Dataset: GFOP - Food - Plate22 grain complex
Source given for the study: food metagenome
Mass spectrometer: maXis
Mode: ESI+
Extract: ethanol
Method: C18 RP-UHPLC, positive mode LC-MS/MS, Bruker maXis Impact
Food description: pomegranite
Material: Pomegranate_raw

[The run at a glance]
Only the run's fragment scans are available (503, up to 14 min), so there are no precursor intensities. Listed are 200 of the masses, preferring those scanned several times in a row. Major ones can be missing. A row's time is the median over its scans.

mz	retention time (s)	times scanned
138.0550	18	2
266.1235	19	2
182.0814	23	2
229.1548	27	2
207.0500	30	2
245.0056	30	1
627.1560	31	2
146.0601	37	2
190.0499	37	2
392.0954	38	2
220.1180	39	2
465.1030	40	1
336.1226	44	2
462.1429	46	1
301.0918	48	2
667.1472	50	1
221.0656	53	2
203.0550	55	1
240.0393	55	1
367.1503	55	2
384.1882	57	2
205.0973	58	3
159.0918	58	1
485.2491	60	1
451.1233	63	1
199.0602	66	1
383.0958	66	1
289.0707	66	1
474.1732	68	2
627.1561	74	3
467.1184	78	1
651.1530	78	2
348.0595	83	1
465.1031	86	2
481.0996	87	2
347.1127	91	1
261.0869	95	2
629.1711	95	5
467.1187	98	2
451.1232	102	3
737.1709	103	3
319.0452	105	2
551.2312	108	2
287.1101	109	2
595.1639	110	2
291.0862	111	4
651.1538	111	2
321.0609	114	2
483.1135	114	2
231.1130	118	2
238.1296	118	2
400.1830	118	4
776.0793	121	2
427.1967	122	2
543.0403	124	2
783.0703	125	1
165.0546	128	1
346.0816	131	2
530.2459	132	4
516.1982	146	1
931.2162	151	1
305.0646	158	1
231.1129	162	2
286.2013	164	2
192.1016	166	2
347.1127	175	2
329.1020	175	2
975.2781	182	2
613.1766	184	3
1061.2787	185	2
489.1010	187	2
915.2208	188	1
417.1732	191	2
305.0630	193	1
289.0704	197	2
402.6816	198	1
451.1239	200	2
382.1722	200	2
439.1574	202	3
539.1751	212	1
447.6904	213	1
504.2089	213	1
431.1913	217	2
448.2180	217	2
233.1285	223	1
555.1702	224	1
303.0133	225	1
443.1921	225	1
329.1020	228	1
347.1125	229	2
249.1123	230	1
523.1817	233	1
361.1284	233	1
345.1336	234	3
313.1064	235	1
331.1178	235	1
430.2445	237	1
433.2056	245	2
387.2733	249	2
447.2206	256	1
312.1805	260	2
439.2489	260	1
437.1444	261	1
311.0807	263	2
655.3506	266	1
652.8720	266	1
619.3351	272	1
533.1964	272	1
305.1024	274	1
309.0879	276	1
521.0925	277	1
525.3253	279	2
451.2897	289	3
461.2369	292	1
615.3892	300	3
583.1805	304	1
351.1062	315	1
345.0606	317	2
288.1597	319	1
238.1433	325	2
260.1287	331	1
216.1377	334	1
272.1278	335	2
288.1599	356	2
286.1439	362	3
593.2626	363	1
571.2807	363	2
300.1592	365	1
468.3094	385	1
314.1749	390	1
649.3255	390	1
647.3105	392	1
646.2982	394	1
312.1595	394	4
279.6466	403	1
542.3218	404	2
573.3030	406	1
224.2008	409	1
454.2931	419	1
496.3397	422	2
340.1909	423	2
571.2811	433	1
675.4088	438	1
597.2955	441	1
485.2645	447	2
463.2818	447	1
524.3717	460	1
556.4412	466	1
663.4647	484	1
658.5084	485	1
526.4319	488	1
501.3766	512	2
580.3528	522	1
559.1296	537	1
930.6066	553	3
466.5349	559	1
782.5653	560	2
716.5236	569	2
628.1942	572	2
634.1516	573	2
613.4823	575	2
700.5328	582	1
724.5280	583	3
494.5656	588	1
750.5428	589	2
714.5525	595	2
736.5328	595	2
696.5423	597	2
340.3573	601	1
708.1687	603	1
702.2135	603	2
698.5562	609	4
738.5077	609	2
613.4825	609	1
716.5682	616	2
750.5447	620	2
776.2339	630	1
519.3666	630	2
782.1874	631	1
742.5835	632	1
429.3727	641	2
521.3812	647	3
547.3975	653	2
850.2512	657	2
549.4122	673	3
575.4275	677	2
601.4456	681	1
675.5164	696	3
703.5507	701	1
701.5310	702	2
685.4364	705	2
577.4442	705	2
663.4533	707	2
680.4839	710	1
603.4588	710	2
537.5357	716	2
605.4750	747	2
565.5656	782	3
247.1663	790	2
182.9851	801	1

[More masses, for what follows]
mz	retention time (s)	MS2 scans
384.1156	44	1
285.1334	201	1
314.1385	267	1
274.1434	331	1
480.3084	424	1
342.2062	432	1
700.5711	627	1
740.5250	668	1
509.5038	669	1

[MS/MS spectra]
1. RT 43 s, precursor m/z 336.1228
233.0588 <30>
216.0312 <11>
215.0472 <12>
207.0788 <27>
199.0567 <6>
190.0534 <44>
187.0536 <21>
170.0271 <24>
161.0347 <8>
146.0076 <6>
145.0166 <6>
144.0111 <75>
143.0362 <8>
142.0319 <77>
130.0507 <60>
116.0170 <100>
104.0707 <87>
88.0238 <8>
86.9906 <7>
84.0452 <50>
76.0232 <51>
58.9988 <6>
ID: Likely Glutathione ethyl ester, CCOC(=O)CNC(=O)C(CS)NC(=O)CCC(N)C(=O)O or a close isomer (C12H21N3O6S, [M+H]+). Class: Carboxylic acids and derivatives.
Assigned peaks: 233.0588 = C8H13N2O4S+ | 190.0534 = C7H12NO3S+ | 187.0536 = C7H11N2O2S+ | 170.0271 = C7H8NO2S+ | 161.0347 = C8H5N2O2+ | 146.0076 = C4H4NO5+ | 144.0111 = C5H6NO2S+ | 142.0319 = C6H8NOS+ | 130.0507 = C5H8NO3+ | 116.0170 = C4H6NOS+ | 104.0707 = C4H10NO2+ | 86.9906 = C3H3OS+ | 84.0452 = C4H6NO+

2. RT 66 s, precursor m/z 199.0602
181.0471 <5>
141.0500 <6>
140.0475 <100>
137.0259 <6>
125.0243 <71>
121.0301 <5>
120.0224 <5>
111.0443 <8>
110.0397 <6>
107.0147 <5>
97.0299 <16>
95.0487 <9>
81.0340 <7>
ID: [M+H]+ of C9H10O5; best candidate, uncertain: Syringic acid, COc1cc(C(=O)O)cc(OC)c1O. The call may need more than this one scan.
Assigned peaks: 140.0475 = C7H8O3+• | 125.0243 = C6H5O3+ | 111.0443 = C6H7O2+ | 95.0487 = C6H7O+ | 81.0340 = C5H5O+
Possible structures for C9H10O5 [M+H]+ (probability): 0.51 Syringic acid, COc1cc(C(=O)O)cc(OC)c1O | 0.49 none of these

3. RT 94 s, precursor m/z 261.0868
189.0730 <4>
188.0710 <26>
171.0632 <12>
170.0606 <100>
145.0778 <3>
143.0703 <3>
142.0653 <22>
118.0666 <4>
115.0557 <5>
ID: [M+H]+ of C13H12N2O4; best candidate, uncertain: O=C(O)C1Cc2c([nH]c3ccccc23)C(C(=O)O)N1.
Assigned peaks: 188.0710 = C11H10NO2+ | 170.0606 = C11H8NO+ | 142.0653 = C10H8N+
Possible structures for C13H12N2O4 [M+H]+ (probability): 0.59 O=C(O)C1Cc2c([nH]c3ccccc23)C(C(=O)O)N1 | 0.41 none of these

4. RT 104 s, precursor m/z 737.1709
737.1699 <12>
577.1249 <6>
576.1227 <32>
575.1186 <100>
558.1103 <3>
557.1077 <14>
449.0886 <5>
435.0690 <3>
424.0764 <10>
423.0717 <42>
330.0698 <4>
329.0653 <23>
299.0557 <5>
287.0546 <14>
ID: [M]+ of C36H33O17; a weak lead is OCC1OC(Oc2cc3c(O)cc(O)c(C4c5c(O)cc(O)cc5OC(c5ccc(O)c(O)c5)C4O)c3[o+]c2-c2ccc(O)c(O)c2)C(O)C(O)C1O or something close to it.
Assigned peaks: 737.1699 = precursor | 575.1186 = C30H23O12+ | 557.1077 = C30H21O11+ | 449.0886 = C24H17O9+ | 423.0717 = C22H15O9+ | 329.0653 = C17H13O7+ | 299.0557 = C16H11O6+ | 287.0546 = C15H11O6+

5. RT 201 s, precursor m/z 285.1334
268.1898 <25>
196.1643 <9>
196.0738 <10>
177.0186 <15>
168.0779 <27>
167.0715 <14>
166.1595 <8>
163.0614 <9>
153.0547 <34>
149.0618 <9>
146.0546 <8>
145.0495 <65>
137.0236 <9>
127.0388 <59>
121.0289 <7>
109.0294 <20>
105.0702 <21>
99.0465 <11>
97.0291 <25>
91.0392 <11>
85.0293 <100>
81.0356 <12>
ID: [M+H]+ of C14H20O6; a weak lead is Phenylethyl 2-Glucoside, OCC1OC(OCCc2ccccc2)C(O)C(O)C1O or something close to it.
Assigned peaks: 168.0779 = C9H12O3+• | 153.0547 = C8H9O3+ | 145.0495 = C6H9O4+ | 137.0236 = C7H5O3+ | 127.0388 = C6H7O3+ | 121.0289 = C7H5O2+ | 109.0294 = C6H5O2+ | 105.0702 = C8H9+ | 97.0291 = C5H5O2+ | 91.0392 = C3H7O3+ | 85.0293 = C4H5O2+
Possible structures for C14H20O6 [M+H]+ (probability): 0.37 Phenylethyl 2-Glucoside, OCC1OC(OCCc2ccccc2)C(O)C(O)C1O | 0.05 OCC(O)C1OC(OCCc2ccccc2)C(O)C1O | 0.58 none of these

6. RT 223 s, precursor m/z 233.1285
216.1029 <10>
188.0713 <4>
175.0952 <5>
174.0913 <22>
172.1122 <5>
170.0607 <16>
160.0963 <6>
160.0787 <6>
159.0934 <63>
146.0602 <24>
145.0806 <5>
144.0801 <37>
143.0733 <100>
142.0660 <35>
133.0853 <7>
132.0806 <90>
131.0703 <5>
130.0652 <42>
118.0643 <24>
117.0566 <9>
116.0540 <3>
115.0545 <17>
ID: Tryptophan ethyl ester, C13H16N2O2, [M+H]+, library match (level 2). SMILES CCOC(=O)C(N)Cc1c[nH]c2ccccc12. (Carboxylic acids and derivatives).
Assigned peaks: 216.1029 = C13H14NO2+ | 188.0713 = C11H10NO2+ | 174.0913 = C11H12NO+ | 172.1122 = C12H14N+ | 170.0607 = C11H8NO+ | 146.0602 = C9H8NO+ | 144.0801 = C10H10N+ | 143.0733 = C10H9N+• | 142.0660 = C10H8N+ | 132.0806 = C9H10N+ | 130.0652 = C9H8N+ indolylmethyl (quinolinium) | 118.0643 = C8H8N+ | 115.0545 = C9H7+

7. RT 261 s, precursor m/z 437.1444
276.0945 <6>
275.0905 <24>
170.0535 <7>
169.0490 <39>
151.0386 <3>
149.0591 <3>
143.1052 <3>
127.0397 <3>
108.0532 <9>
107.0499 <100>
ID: Likely Phloridzin, O=C(CCc1ccc(O)cc1)c1c(O)cc(O)cc1OC1OC(CO)C(O)C(O)C1O or a close isomer (C21H24O10, [M+H]+). Class: Flavonoids.
Assigned peaks: 275.0905 = C15H15O5+ | 169.0490 = C8H9O4+ | 107.0499 = C7H7O+

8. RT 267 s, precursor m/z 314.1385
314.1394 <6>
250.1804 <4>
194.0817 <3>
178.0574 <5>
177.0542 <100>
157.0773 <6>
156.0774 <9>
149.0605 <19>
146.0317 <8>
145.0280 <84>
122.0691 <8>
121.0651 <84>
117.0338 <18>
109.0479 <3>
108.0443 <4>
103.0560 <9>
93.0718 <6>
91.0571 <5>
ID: Putatively feruloyltyramine (C18H19NO4, [M+H]+): COc1cc(C=CC(=O)NCCc2ccc(O)cc2)ccc1O. Class: Benzenoids > Phenols.
Assigned peaks: 314.1394 = precursor | 194.0817 = C10H12NO3+ | 177.0542 = C10H9O3+ feruloyl acylium | 149.0605 = C9H9O2+ | 145.0280 = C9H5O2+ | 121.0651 = C8H9O+ | 117.0338 = C8H5O+

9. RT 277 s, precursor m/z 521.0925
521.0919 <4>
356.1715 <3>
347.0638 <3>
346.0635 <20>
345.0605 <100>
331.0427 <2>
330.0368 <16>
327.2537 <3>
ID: [M+H]+ of C23H20O14; a weak lead is COc1c(-c2ccc(OC3OC(C(=O)O)C(O)C(O)C3O)c(O)c2)oc2cc3c(c(O)c2c1=O)OCO3 or something close to it. Class: Flavonoids.
Assigned peaks: 521.0919 = precursor | 345.0605 = C17H13O8+ | 330.0368 = C16H10O8+•
Possible structures for C23H20O14 [M+H]+ (probability): 0.24 COc1c(-c2ccc(OC3OC(C(=O)O)C(O)C(O)C3O)c(O)c2)oc2cc3c(c(O)c2c1=O)OCO3 | 0.76 none of these

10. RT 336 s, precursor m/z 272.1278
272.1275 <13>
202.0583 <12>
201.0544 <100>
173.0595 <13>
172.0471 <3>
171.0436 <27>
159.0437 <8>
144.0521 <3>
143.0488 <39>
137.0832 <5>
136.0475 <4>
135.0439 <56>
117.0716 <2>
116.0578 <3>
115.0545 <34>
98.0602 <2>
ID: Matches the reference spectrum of Piperyline. Formula C16H17NO3, ion [M+H]+, structure O=C(C=CC=Cc1ccc2c(c1)OCO2)N1CCCC1. (Organoheterocyclic compounds > Benzodioxoles).
Assigned peaks: 272.1275 = precursor | 201.0544 = C12H9O3+ | 173.0595 = C11H9O2+ | 171.0436 = C11H7O2+ | 159.0437 = C10H7O2+ | 143.0488 = C10H7O+ | 135.0439 = C8H7O2+ | 115.0545 = C9H7+ | 98.0602 = C5H8NO+

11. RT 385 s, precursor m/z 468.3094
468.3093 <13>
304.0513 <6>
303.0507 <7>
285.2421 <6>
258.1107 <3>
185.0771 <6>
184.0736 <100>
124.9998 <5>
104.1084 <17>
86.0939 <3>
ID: [M+H]+ of LPC 14:0, C22H46NO7P (rule-based lipid annotation).
Assigned peaks: 468.3093 = precursor | 285.2421 = C17H33O3+ | 184.0736 = C5H15NO4P+ | 124.9998 = C2H6O4P+

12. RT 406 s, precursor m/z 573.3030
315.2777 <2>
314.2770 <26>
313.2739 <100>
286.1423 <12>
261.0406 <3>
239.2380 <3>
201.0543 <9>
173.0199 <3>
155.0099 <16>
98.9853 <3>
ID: Probably LPI 16:0, C25H49O12P, as [M+H]+.
Assigned peaks: 313.2739 = C19H37O3+ | 286.1423 = C14H22O6+• | 201.0543 = C12H9O3+ | 155.0099 = C3H8O5P+

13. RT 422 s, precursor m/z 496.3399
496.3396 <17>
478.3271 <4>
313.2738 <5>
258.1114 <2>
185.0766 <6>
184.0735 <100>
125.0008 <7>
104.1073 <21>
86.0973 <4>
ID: LPC 16:0, C24H50NO7P, [M+H]+; lysophosphatidylcholine by its class-specific fragments.
Assigned peaks: 496.3396 = precursor | 313.2738 = C19H37O3+ | 184.0735 = C5H15NO4P+ | 125.0008 = C2H6O4P+ | 104.1073 = C5H14NO+

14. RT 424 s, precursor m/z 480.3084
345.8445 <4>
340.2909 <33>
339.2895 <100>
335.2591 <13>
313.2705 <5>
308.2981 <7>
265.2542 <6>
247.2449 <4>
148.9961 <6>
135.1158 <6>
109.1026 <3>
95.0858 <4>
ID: lysophosphatidylethanolamine; LPE 18:1; C23H46NO7P; [M+H]+.
Assigned peaks: 339.2895 = C21H39O3+ | 335.2591 = C21H35O3+

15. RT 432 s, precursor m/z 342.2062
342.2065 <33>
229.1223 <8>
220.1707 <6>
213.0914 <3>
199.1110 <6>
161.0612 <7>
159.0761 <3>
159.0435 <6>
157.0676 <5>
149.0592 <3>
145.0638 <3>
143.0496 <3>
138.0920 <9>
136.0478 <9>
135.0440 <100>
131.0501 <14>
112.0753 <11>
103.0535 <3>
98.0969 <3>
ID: [M+H]+ of Pipernonaline (C21H27NO3); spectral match. c1cc2c(cc1C=CCCCCC=CC(=O)N1CCCCC1)OCO2. Class: Organoheterocyclic compounds > Benzodioxoles.
Assigned peaks: 342.2065 = precursor | 229.1223 = C15H17O2+ | 220.1707 = C14H22NO+ | 199.1110 = C14H15O+ | 159.0435 = C10H7O2+ | 149.0592 = C9H9O2+ | 143.0496 = C10H7O+ | 138.0920 = C8H12NO+ | 135.0440 = C8H7O2+ | 131.0501 = C9H7O+ | 112.0753 = C6H10NO+ | 103.0535 = C8H7+ | 98.0969 = C6H12N+

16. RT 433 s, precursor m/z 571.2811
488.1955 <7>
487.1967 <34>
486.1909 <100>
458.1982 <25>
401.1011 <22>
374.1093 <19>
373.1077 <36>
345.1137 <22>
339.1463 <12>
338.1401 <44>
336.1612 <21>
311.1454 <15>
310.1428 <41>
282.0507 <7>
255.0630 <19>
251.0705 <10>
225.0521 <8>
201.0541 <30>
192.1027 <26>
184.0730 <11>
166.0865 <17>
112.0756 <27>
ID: [M+H]+ of C34H38N2O6; a weak lead is O=C(C1C=CC(c2ccc3c(c2)OCO3)C(C=Cc2ccc3c(c2)OCO3)C1C(=O)N1CCCCC1)N1CCCCC1 or something close to it. Class: Benzodioxoles.
Assigned peaks: 486.1909 = C29H28NO6+ | 458.1982 = C28H28NO5+ | 401.1011 = C24H17O6+ | 373.1077 = C23H17O5+ | 345.1137 = C22H17O4+ | 338.1401 = C20H20NO4+ | 336.1612 = C21H22NO3+ | 310.1428 = C19H20NO3+ | 251.0705 = C16H11O3+ | 201.0541 = C12H9O3+ | 192.1027 = C11H14NO2+ | 166.0865 = C9H12NO2+ | 112.0756 = C6H10NO+
Possible structures for C34H38N2O6 [M+H]+ (probability): 0.29 O=C(C1C=CC(c2ccc3c(c2)OCO3)C(C=Cc2ccc3c(c2)OCO3)C1C(=O)N1CCCCC1)N1CCCCC1 | 0.13 O=C(C1C=CC(c2ccc3c(c2)OCO3)C(C(=O)N2CCCCC2)C1C=Cc1ccc2c(c1)OCO2)N1CCCCC1 | 0.05 Pipercyclobutanamide A(rel), O=C(C=CC1C(C=Cc2ccc3c(c2)OCO3)C(C(=O)N2CCCCC2)C1c1ccc2c(c1)OCO2)N1CCCCC1 | 0.05 O=C(C=CC1C(c2ccc3c(c2)OCO3)C=CC(C(=O)N2CCCCC2)C1c1ccc2c(c1)OCO2)N1CCCCC1 | 0.03 O=C(C1C(C=Cc2ccc3c(c2)OCO3)C(C=Cc2ccc3c(c2)OCO3)C1C(=O)N1CCCCC1)N1CCCCC1 | 0.45 none of these

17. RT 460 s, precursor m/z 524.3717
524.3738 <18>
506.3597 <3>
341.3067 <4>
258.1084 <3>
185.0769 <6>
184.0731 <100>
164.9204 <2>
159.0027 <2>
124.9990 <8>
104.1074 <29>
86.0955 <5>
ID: lysophosphatidylcholine; LPC 18:0; C26H54NO7P; [M+H]+.
Assigned peaks: 524.3738 = precursor | 341.3067 = C21H41O3+ | 184.0731 = C5H15NO4P+ | 124.9990 = C2H6O4P+ | 104.1074 = C5H14NO+

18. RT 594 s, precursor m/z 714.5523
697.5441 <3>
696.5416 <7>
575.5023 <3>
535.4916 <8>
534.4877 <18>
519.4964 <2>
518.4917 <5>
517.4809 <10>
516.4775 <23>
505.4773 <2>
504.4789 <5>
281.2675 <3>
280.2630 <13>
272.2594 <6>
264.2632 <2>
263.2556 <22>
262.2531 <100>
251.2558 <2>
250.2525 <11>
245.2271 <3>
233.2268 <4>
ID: A weak lead: HexCer 34:2;O3, C40H75NO9, [M+H]+.
Assigned peaks: 696.5416 = C40H74NO8+ | 534.4877 = C34H64NO3+ | 518.4917 = C34H64NO2+ | 516.4775 = C34H62NO2+ | 504.4789 = C33H62NO2+ | 280.2630 = C18H34NO+ | 272.2594 = C16H34NO2+ | 262.2531 = C18H32N+ | 250.2525 = C17H32N+ | 233.2268 = C17H29+

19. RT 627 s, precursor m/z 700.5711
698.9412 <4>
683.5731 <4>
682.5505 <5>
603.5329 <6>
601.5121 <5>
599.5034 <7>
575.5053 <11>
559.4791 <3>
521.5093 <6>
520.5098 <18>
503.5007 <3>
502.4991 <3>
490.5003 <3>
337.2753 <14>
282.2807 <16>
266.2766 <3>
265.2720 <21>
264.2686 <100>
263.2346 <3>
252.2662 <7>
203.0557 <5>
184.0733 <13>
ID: Fragments are those of a hexosylceramide. Mass fits HexCer 18:1;O2/16:0, C40H77NO8, as [M+H]+.
Assigned peaks: 603.5329 = C39H71O4+ | 599.5034 = C39H67O4+ | 575.5053 = C37H67O4+ | 521.5093 = C38H65+ | 520.5098 = C34H66NO2+ | 337.2753 = C21H37O3+ | 264.2686 = C18H34N+ | 203.0557 = C8H11O6+

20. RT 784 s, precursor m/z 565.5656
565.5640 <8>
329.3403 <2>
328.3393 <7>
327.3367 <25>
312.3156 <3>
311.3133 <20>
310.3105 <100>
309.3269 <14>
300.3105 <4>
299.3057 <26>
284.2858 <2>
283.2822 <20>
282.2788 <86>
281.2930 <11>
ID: Likely N-[2-(hexadecanoylamino)ethyl]octadecanamide, CCCCCCCCCCCCCCCCCC(=O)NCCNC(=O)CCCCCCCCCCCCCCC or a close isomer (C36H72N2O2, [M+H]+). Class: Fatty Acyls.
Assigned peaks: 565.5640 = precursor | 327.3367 = C20H43N2O+ | 310.3105 = C20H40NO+ | 309.3269 = C20H41N2+ | 299.3057 = C18H39N2O+ | 282.2788 = C18H36NO+

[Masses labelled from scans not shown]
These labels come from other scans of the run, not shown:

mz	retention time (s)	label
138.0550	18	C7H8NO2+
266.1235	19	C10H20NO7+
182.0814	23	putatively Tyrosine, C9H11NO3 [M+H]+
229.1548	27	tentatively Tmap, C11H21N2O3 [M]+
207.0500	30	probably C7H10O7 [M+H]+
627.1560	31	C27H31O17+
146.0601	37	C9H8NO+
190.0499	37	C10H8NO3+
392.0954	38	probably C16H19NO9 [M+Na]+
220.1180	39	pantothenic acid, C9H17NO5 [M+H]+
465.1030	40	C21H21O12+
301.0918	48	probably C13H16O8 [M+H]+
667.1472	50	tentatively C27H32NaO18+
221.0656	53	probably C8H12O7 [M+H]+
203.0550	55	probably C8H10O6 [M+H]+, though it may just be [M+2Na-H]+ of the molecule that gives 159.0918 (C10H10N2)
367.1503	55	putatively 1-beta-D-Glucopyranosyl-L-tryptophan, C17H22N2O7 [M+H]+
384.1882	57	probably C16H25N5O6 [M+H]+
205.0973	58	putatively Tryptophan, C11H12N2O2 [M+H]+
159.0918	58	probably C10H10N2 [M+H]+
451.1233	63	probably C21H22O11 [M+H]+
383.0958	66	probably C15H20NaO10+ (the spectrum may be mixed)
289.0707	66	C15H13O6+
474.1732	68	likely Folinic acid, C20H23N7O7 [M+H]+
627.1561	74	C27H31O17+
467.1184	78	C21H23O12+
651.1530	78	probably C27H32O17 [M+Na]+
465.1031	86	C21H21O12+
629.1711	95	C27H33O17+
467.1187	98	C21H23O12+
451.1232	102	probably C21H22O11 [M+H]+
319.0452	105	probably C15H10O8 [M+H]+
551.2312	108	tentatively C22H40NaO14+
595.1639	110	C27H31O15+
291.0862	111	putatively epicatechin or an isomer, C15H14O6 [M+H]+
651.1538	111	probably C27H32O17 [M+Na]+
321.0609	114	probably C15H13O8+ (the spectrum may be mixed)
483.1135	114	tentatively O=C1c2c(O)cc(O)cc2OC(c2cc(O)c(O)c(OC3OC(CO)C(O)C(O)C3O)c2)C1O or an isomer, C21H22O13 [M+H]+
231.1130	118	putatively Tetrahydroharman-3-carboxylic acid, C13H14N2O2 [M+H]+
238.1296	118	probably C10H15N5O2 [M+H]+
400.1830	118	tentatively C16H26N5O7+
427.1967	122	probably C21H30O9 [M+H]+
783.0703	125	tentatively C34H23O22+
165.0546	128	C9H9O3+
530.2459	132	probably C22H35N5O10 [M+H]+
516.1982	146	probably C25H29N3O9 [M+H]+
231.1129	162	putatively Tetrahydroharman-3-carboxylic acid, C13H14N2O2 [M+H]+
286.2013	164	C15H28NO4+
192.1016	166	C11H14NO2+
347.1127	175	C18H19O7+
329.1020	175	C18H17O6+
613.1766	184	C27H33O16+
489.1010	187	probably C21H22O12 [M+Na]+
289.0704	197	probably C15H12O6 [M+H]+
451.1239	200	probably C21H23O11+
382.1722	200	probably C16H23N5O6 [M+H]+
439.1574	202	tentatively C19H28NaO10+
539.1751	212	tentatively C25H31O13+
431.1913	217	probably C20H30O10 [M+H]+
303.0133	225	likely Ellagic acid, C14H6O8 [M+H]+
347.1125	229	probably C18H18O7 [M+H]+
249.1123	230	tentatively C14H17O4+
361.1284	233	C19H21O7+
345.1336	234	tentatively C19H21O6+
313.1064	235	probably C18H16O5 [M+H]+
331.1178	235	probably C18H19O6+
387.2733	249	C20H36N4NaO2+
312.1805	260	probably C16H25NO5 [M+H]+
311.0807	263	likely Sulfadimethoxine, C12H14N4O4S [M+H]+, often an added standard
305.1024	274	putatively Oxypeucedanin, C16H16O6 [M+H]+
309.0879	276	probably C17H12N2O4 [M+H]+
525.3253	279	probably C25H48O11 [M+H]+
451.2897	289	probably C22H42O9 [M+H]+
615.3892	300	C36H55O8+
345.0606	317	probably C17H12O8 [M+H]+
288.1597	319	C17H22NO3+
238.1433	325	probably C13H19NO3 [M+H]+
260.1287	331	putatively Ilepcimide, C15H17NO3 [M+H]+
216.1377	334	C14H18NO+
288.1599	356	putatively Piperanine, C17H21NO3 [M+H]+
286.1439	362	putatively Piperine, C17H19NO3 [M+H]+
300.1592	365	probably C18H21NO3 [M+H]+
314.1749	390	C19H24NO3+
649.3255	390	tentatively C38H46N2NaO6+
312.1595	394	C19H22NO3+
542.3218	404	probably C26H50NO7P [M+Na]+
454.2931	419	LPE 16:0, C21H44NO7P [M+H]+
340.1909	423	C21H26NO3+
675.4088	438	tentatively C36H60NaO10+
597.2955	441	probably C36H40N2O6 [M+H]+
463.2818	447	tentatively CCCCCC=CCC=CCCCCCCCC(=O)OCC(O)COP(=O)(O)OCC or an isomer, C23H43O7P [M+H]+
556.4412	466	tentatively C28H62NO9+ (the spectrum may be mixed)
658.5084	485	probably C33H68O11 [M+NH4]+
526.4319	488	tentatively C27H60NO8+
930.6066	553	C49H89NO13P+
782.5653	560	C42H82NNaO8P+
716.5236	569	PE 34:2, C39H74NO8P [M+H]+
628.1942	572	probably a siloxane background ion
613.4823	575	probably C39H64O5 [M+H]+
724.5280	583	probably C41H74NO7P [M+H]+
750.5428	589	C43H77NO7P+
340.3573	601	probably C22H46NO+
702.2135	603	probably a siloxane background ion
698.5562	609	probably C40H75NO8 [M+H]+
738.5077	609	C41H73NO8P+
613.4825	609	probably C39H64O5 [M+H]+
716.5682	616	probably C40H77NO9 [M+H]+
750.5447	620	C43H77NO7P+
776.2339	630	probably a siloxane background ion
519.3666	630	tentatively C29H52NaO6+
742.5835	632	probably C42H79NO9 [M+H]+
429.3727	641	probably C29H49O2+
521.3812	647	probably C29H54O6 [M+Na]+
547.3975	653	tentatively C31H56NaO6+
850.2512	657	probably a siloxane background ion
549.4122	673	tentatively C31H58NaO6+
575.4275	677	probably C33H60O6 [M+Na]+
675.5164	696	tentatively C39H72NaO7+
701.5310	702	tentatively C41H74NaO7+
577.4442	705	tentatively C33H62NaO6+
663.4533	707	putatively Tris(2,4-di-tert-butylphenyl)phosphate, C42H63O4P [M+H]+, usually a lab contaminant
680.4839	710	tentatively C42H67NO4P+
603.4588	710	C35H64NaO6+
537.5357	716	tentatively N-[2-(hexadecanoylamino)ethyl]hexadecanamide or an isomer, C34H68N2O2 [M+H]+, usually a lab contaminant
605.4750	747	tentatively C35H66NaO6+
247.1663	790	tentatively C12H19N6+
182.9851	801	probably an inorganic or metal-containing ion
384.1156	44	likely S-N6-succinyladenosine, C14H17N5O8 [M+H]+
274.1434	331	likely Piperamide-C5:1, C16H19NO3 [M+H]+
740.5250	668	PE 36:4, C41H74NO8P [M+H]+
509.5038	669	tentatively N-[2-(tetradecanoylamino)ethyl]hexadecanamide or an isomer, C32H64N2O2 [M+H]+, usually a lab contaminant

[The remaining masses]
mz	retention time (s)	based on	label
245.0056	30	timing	probably [M+K]+ of the molecule that gives 207.0500 (C7H10O7)
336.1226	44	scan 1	likely Glutathione ethyl ester or an isomer, C12H21N3O6S [M+H]+
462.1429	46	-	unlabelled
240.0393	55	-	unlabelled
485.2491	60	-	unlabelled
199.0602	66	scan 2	tentatively Syringic acid, C9H10O5 [M+H]+
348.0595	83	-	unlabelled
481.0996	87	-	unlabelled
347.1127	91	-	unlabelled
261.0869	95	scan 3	tentatively O=C(O)C1Cc2c([nH]c3ccccc23)C(C(=O)O)N1, C13H12N2O4 [M+H]+
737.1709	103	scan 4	tentatively OCC1OC(Oc2cc3c(O)cc(O)c(C4c5c(O)cc(O)cc5OC(c5ccc(O)c(O)c5)C4O)c3[o+]c2-c2ccc(O)c(O)c2)C(O)C(O)C1O or an isomer, C36H33O17 [M]+
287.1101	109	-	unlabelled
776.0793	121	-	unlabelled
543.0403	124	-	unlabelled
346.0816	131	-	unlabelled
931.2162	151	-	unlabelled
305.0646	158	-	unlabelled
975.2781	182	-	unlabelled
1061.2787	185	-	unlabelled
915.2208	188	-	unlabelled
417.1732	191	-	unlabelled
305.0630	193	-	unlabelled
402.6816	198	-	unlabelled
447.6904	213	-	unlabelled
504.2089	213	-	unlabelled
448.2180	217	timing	probably [M+NH4]+ of the molecule that gives 431.1913 (C20H30O10)
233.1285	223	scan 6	putatively Tryptophan ethyl ester, C13H16N2O2 [M+H]+
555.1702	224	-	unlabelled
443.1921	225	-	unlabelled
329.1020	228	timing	probably [M+H-H2O]+ of the molecule that gives 347.1125 (C18H18O7)
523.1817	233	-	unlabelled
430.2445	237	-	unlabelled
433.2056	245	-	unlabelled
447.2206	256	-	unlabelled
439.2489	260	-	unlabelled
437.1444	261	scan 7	likely Phloridzin or an isomer, C21H24O10 [M+H]+
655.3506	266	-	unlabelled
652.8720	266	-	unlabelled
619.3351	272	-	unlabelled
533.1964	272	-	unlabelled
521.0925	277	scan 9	tentatively COc1c(-c2ccc(OC3OC(C(=O)O)C(O)C(O)C3O)c(O)c2)oc2cc3c(c(O)c2c1=O)OCO3 or an isomer, C23H20O14 [M+H]+
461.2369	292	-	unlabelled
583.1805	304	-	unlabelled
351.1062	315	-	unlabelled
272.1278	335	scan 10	putatively Piperyline, C16H17NO3 [M+H]+
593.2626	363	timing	probably [2M+Na]+ of the molecule that gives 286.1439 (putatively Piperine)
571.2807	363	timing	probably [2M+H]+ of the molecule that gives 286.1439 (putatively Piperine)
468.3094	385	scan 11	LPC 14:0, C22H46NO7P [M+H]+
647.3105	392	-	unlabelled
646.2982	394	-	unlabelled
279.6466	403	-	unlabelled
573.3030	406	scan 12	likely LPI 16:0, C25H49O12P [M+H]+
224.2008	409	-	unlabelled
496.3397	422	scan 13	LPC 16:0, C24H50NO7P [M+H]+
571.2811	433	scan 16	tentatively O=C(C1C=CC(c2ccc3c(c2)OCO3)C(C=Cc2ccc3c(c2)OCO3)C1C(=O)N1CCCCC1)N1CCCCC1 or an isomer, C34H38N2O6 [M+H]+
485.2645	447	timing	probably [M+Na]+ of the molecule that gives 463.2818 (tentatively CCCCCC=CCC=CCCCCCCCC(=O)OCC(O)COP(=O)(O)OCC or an isomer)
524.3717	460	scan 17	LPC 18:0, C26H54NO7P [M+H]+
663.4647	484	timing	probably [M+Na]+ of the molecule that gives 658.5084 (C33H68O11)
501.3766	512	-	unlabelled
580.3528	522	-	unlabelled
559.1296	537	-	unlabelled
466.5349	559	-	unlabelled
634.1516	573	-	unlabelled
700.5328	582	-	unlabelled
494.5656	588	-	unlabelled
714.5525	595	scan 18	tentatively HexCer 34:2;O3, C40H75NO9 [M+H]+
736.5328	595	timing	probably [M+Na]+ of the molecule that gives 714.5525 (tentatively HexCer 34:2;O3)
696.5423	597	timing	probably [M+H-H2O]+ of the molecule that gives 714.5525 (tentatively HexCer 34:2;O3)
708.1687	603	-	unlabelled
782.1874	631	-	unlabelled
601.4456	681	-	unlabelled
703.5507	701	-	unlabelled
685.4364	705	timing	probably [M+Na]+ of the molecule that gives 663.4533 (putatively Tris(2,4-di-tert-butylphenyl)phosphate), usually a lab contaminant
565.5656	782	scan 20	likely N-[2-(hexadecanoylamino)ethyl]octadecanamide or an isomer, C36H72N2O2 [M+H]+, usually a lab contaminant
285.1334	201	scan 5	tentatively Phenylethyl 2-Glucoside or an isomer, C14H20O6 [M+H]+
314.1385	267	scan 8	putatively feruloyltyramine, C18H19NO4 [M+H]+
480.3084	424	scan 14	LPE 18:1, C23H46NO7P [M+H]+
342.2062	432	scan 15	putatively Pipernonaline, C21H27NO3 [M+H]+
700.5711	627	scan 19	HexCer 18:1;O2/16:0, C40H77NO8 [M+H]+

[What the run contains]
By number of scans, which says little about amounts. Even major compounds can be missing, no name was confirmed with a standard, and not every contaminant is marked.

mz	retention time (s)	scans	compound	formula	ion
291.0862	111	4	putatively epicatechin or an isomer	C15H14O6	[M+H]+
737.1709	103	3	tentatively OCC1OC(Oc2cc3c(O)cc(O)c(C4c5c(O)cc(O)cc5OC(c5ccc(O)c(O)c5)C4O)c3[o+]c2-c2ccc(O)c(O)c2)C(O)C(O)C1O or an isomer	C36H33O17	[M]+
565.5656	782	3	likely N-[2-(hexadecanoylamino)ethyl]octadecanamide or an isomer, usually a lab contaminant	C36H72N2O2	[M+H]+
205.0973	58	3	putatively Tryptophan	C11H12N2O2	[M+H]+
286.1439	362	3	putatively Piperine	C17H19NO3	[M+H]+
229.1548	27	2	tentatively Tmap	C11H21N2O3	[M]+
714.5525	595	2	tentatively HexCer 34:2;O3	C40H75NO9	[M+H]+
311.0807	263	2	likely Sulfadimethoxine, often an added standard	C12H14N4O4S	[M+H]+
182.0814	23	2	putatively Tyrosine	C9H11NO3	[M+H]+
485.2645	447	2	tentatively CCCCCC=CCC=CCCCCCCCC(=O)OCC(O)COP(=O)(O)OCC or an isomer	C23H43O7P	probably [M+Na]+
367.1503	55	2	putatively 1-beta-D-Glucopyranosyl-L-tryptophan	C17H22N2O7	[M+H]+
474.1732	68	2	likely Folinic acid	C20H23N7O7	[M+H]+
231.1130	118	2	putatively Tetrahydroharman-3-carboxylic acid	C13H14N2O2	[M+H]+
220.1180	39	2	pantothenic acid	C9H17NO5	[M+H]+
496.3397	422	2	LPC 16:0	C24H50NO7P	[M+H]+
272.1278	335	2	putatively Piperyline	C16H17NO3	[M+H]+
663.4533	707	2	putatively Tris(2,4-di-tert-butylphenyl)phosphate, usually a lab contaminant	C42H63O4P	[M+H]+
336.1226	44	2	likely Glutathione ethyl ester or an isomer	C12H21N3O6S	[M+H]+
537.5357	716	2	tentatively N-[2-(hexadecanoylamino)ethyl]hexadecanamide or an isomer, usually a lab contaminant	C34H68N2O2	[M+H]+
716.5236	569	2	PE 34:2	C39H74NO8P	[M+H]+
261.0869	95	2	tentatively O=C(O)C1Cc2c([nH]c3ccccc23)C(C(=O)O)N1	C13H12N2O4	[M+H]+
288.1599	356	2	putatively Piperanine	C17H21NO3	[M+H]+
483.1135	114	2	tentatively O=C1c2c(O)cc(O)cc2OC(c2cc(O)c(O)c(OC3OC(CO)C(O)C(O)C3O)c2)C1O or an isomer	C21H22O13	[M+H]+
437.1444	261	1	likely Phloridzin or an isomer	C21H24O10	[M+H]+
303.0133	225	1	likely Ellagic acid	C14H6O8	[M+H]+
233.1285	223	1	putatively Tryptophan ethyl ester	C13H16N2O2	[M+H]+
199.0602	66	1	tentatively Syringic acid	C9H10O5	[M+H]+
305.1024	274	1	putatively Oxypeucedanin	C16H16O6	[M+H]+
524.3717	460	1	LPC 18:0	C26H54NO7P	[M+H]+
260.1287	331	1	putatively Ilepcimide	C15H17NO3	[M+H]+
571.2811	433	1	tentatively O=C(C1C=CC(c2ccc3c(c2)OCO3)C(C=Cc2ccc3c(c2)OCO3)C1C(=O)N1CCCCC1)N1CCCCC1 or an isomer	C34H38N2O6	[M+H]+
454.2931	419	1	LPE 16:0	C21H44NO7P	[M+H]+
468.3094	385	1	LPC 14:0	C22H46NO7P	[M+H]+
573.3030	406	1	likely LPI 16:0	C25H49O12P	[M+H]+
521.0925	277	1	tentatively COc1c(-c2ccc(OC3OC(C(=O)O)C(O)C(O)C3O)c(O)c2)oc2cc3c(c(O)c2c1=O)OCO3 or an isomer	C23H20O14	[M+H]+
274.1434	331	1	likely Piperamide-C5:1	C16H19NO3	[M+H]+
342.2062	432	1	putatively Pipernonaline	C21H27NO3	[M+H]+
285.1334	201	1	tentatively Phenylethyl 2-Glucoside or an isomer	C14H20O6	[M+H]+
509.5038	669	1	tentatively N-[2-(tetradecanoylamino)ethyl]hexadecanamide or an isomer, usually a lab contaminant	C32H64N2O2	[M+H]+
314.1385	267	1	putatively feruloyltyramine	C18H19NO4	[M+H]+
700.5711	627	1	HexCer 18:1;O2/16:0	C40H77NO8	[M+H]+
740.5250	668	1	PE 36:4	C41H74NO8P	[M+H]+
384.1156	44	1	likely S-N6-succinyladenosine	C14H17N5O8	[M+H]+
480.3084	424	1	LPE 18:1	C23H46NO7P	[M+H]+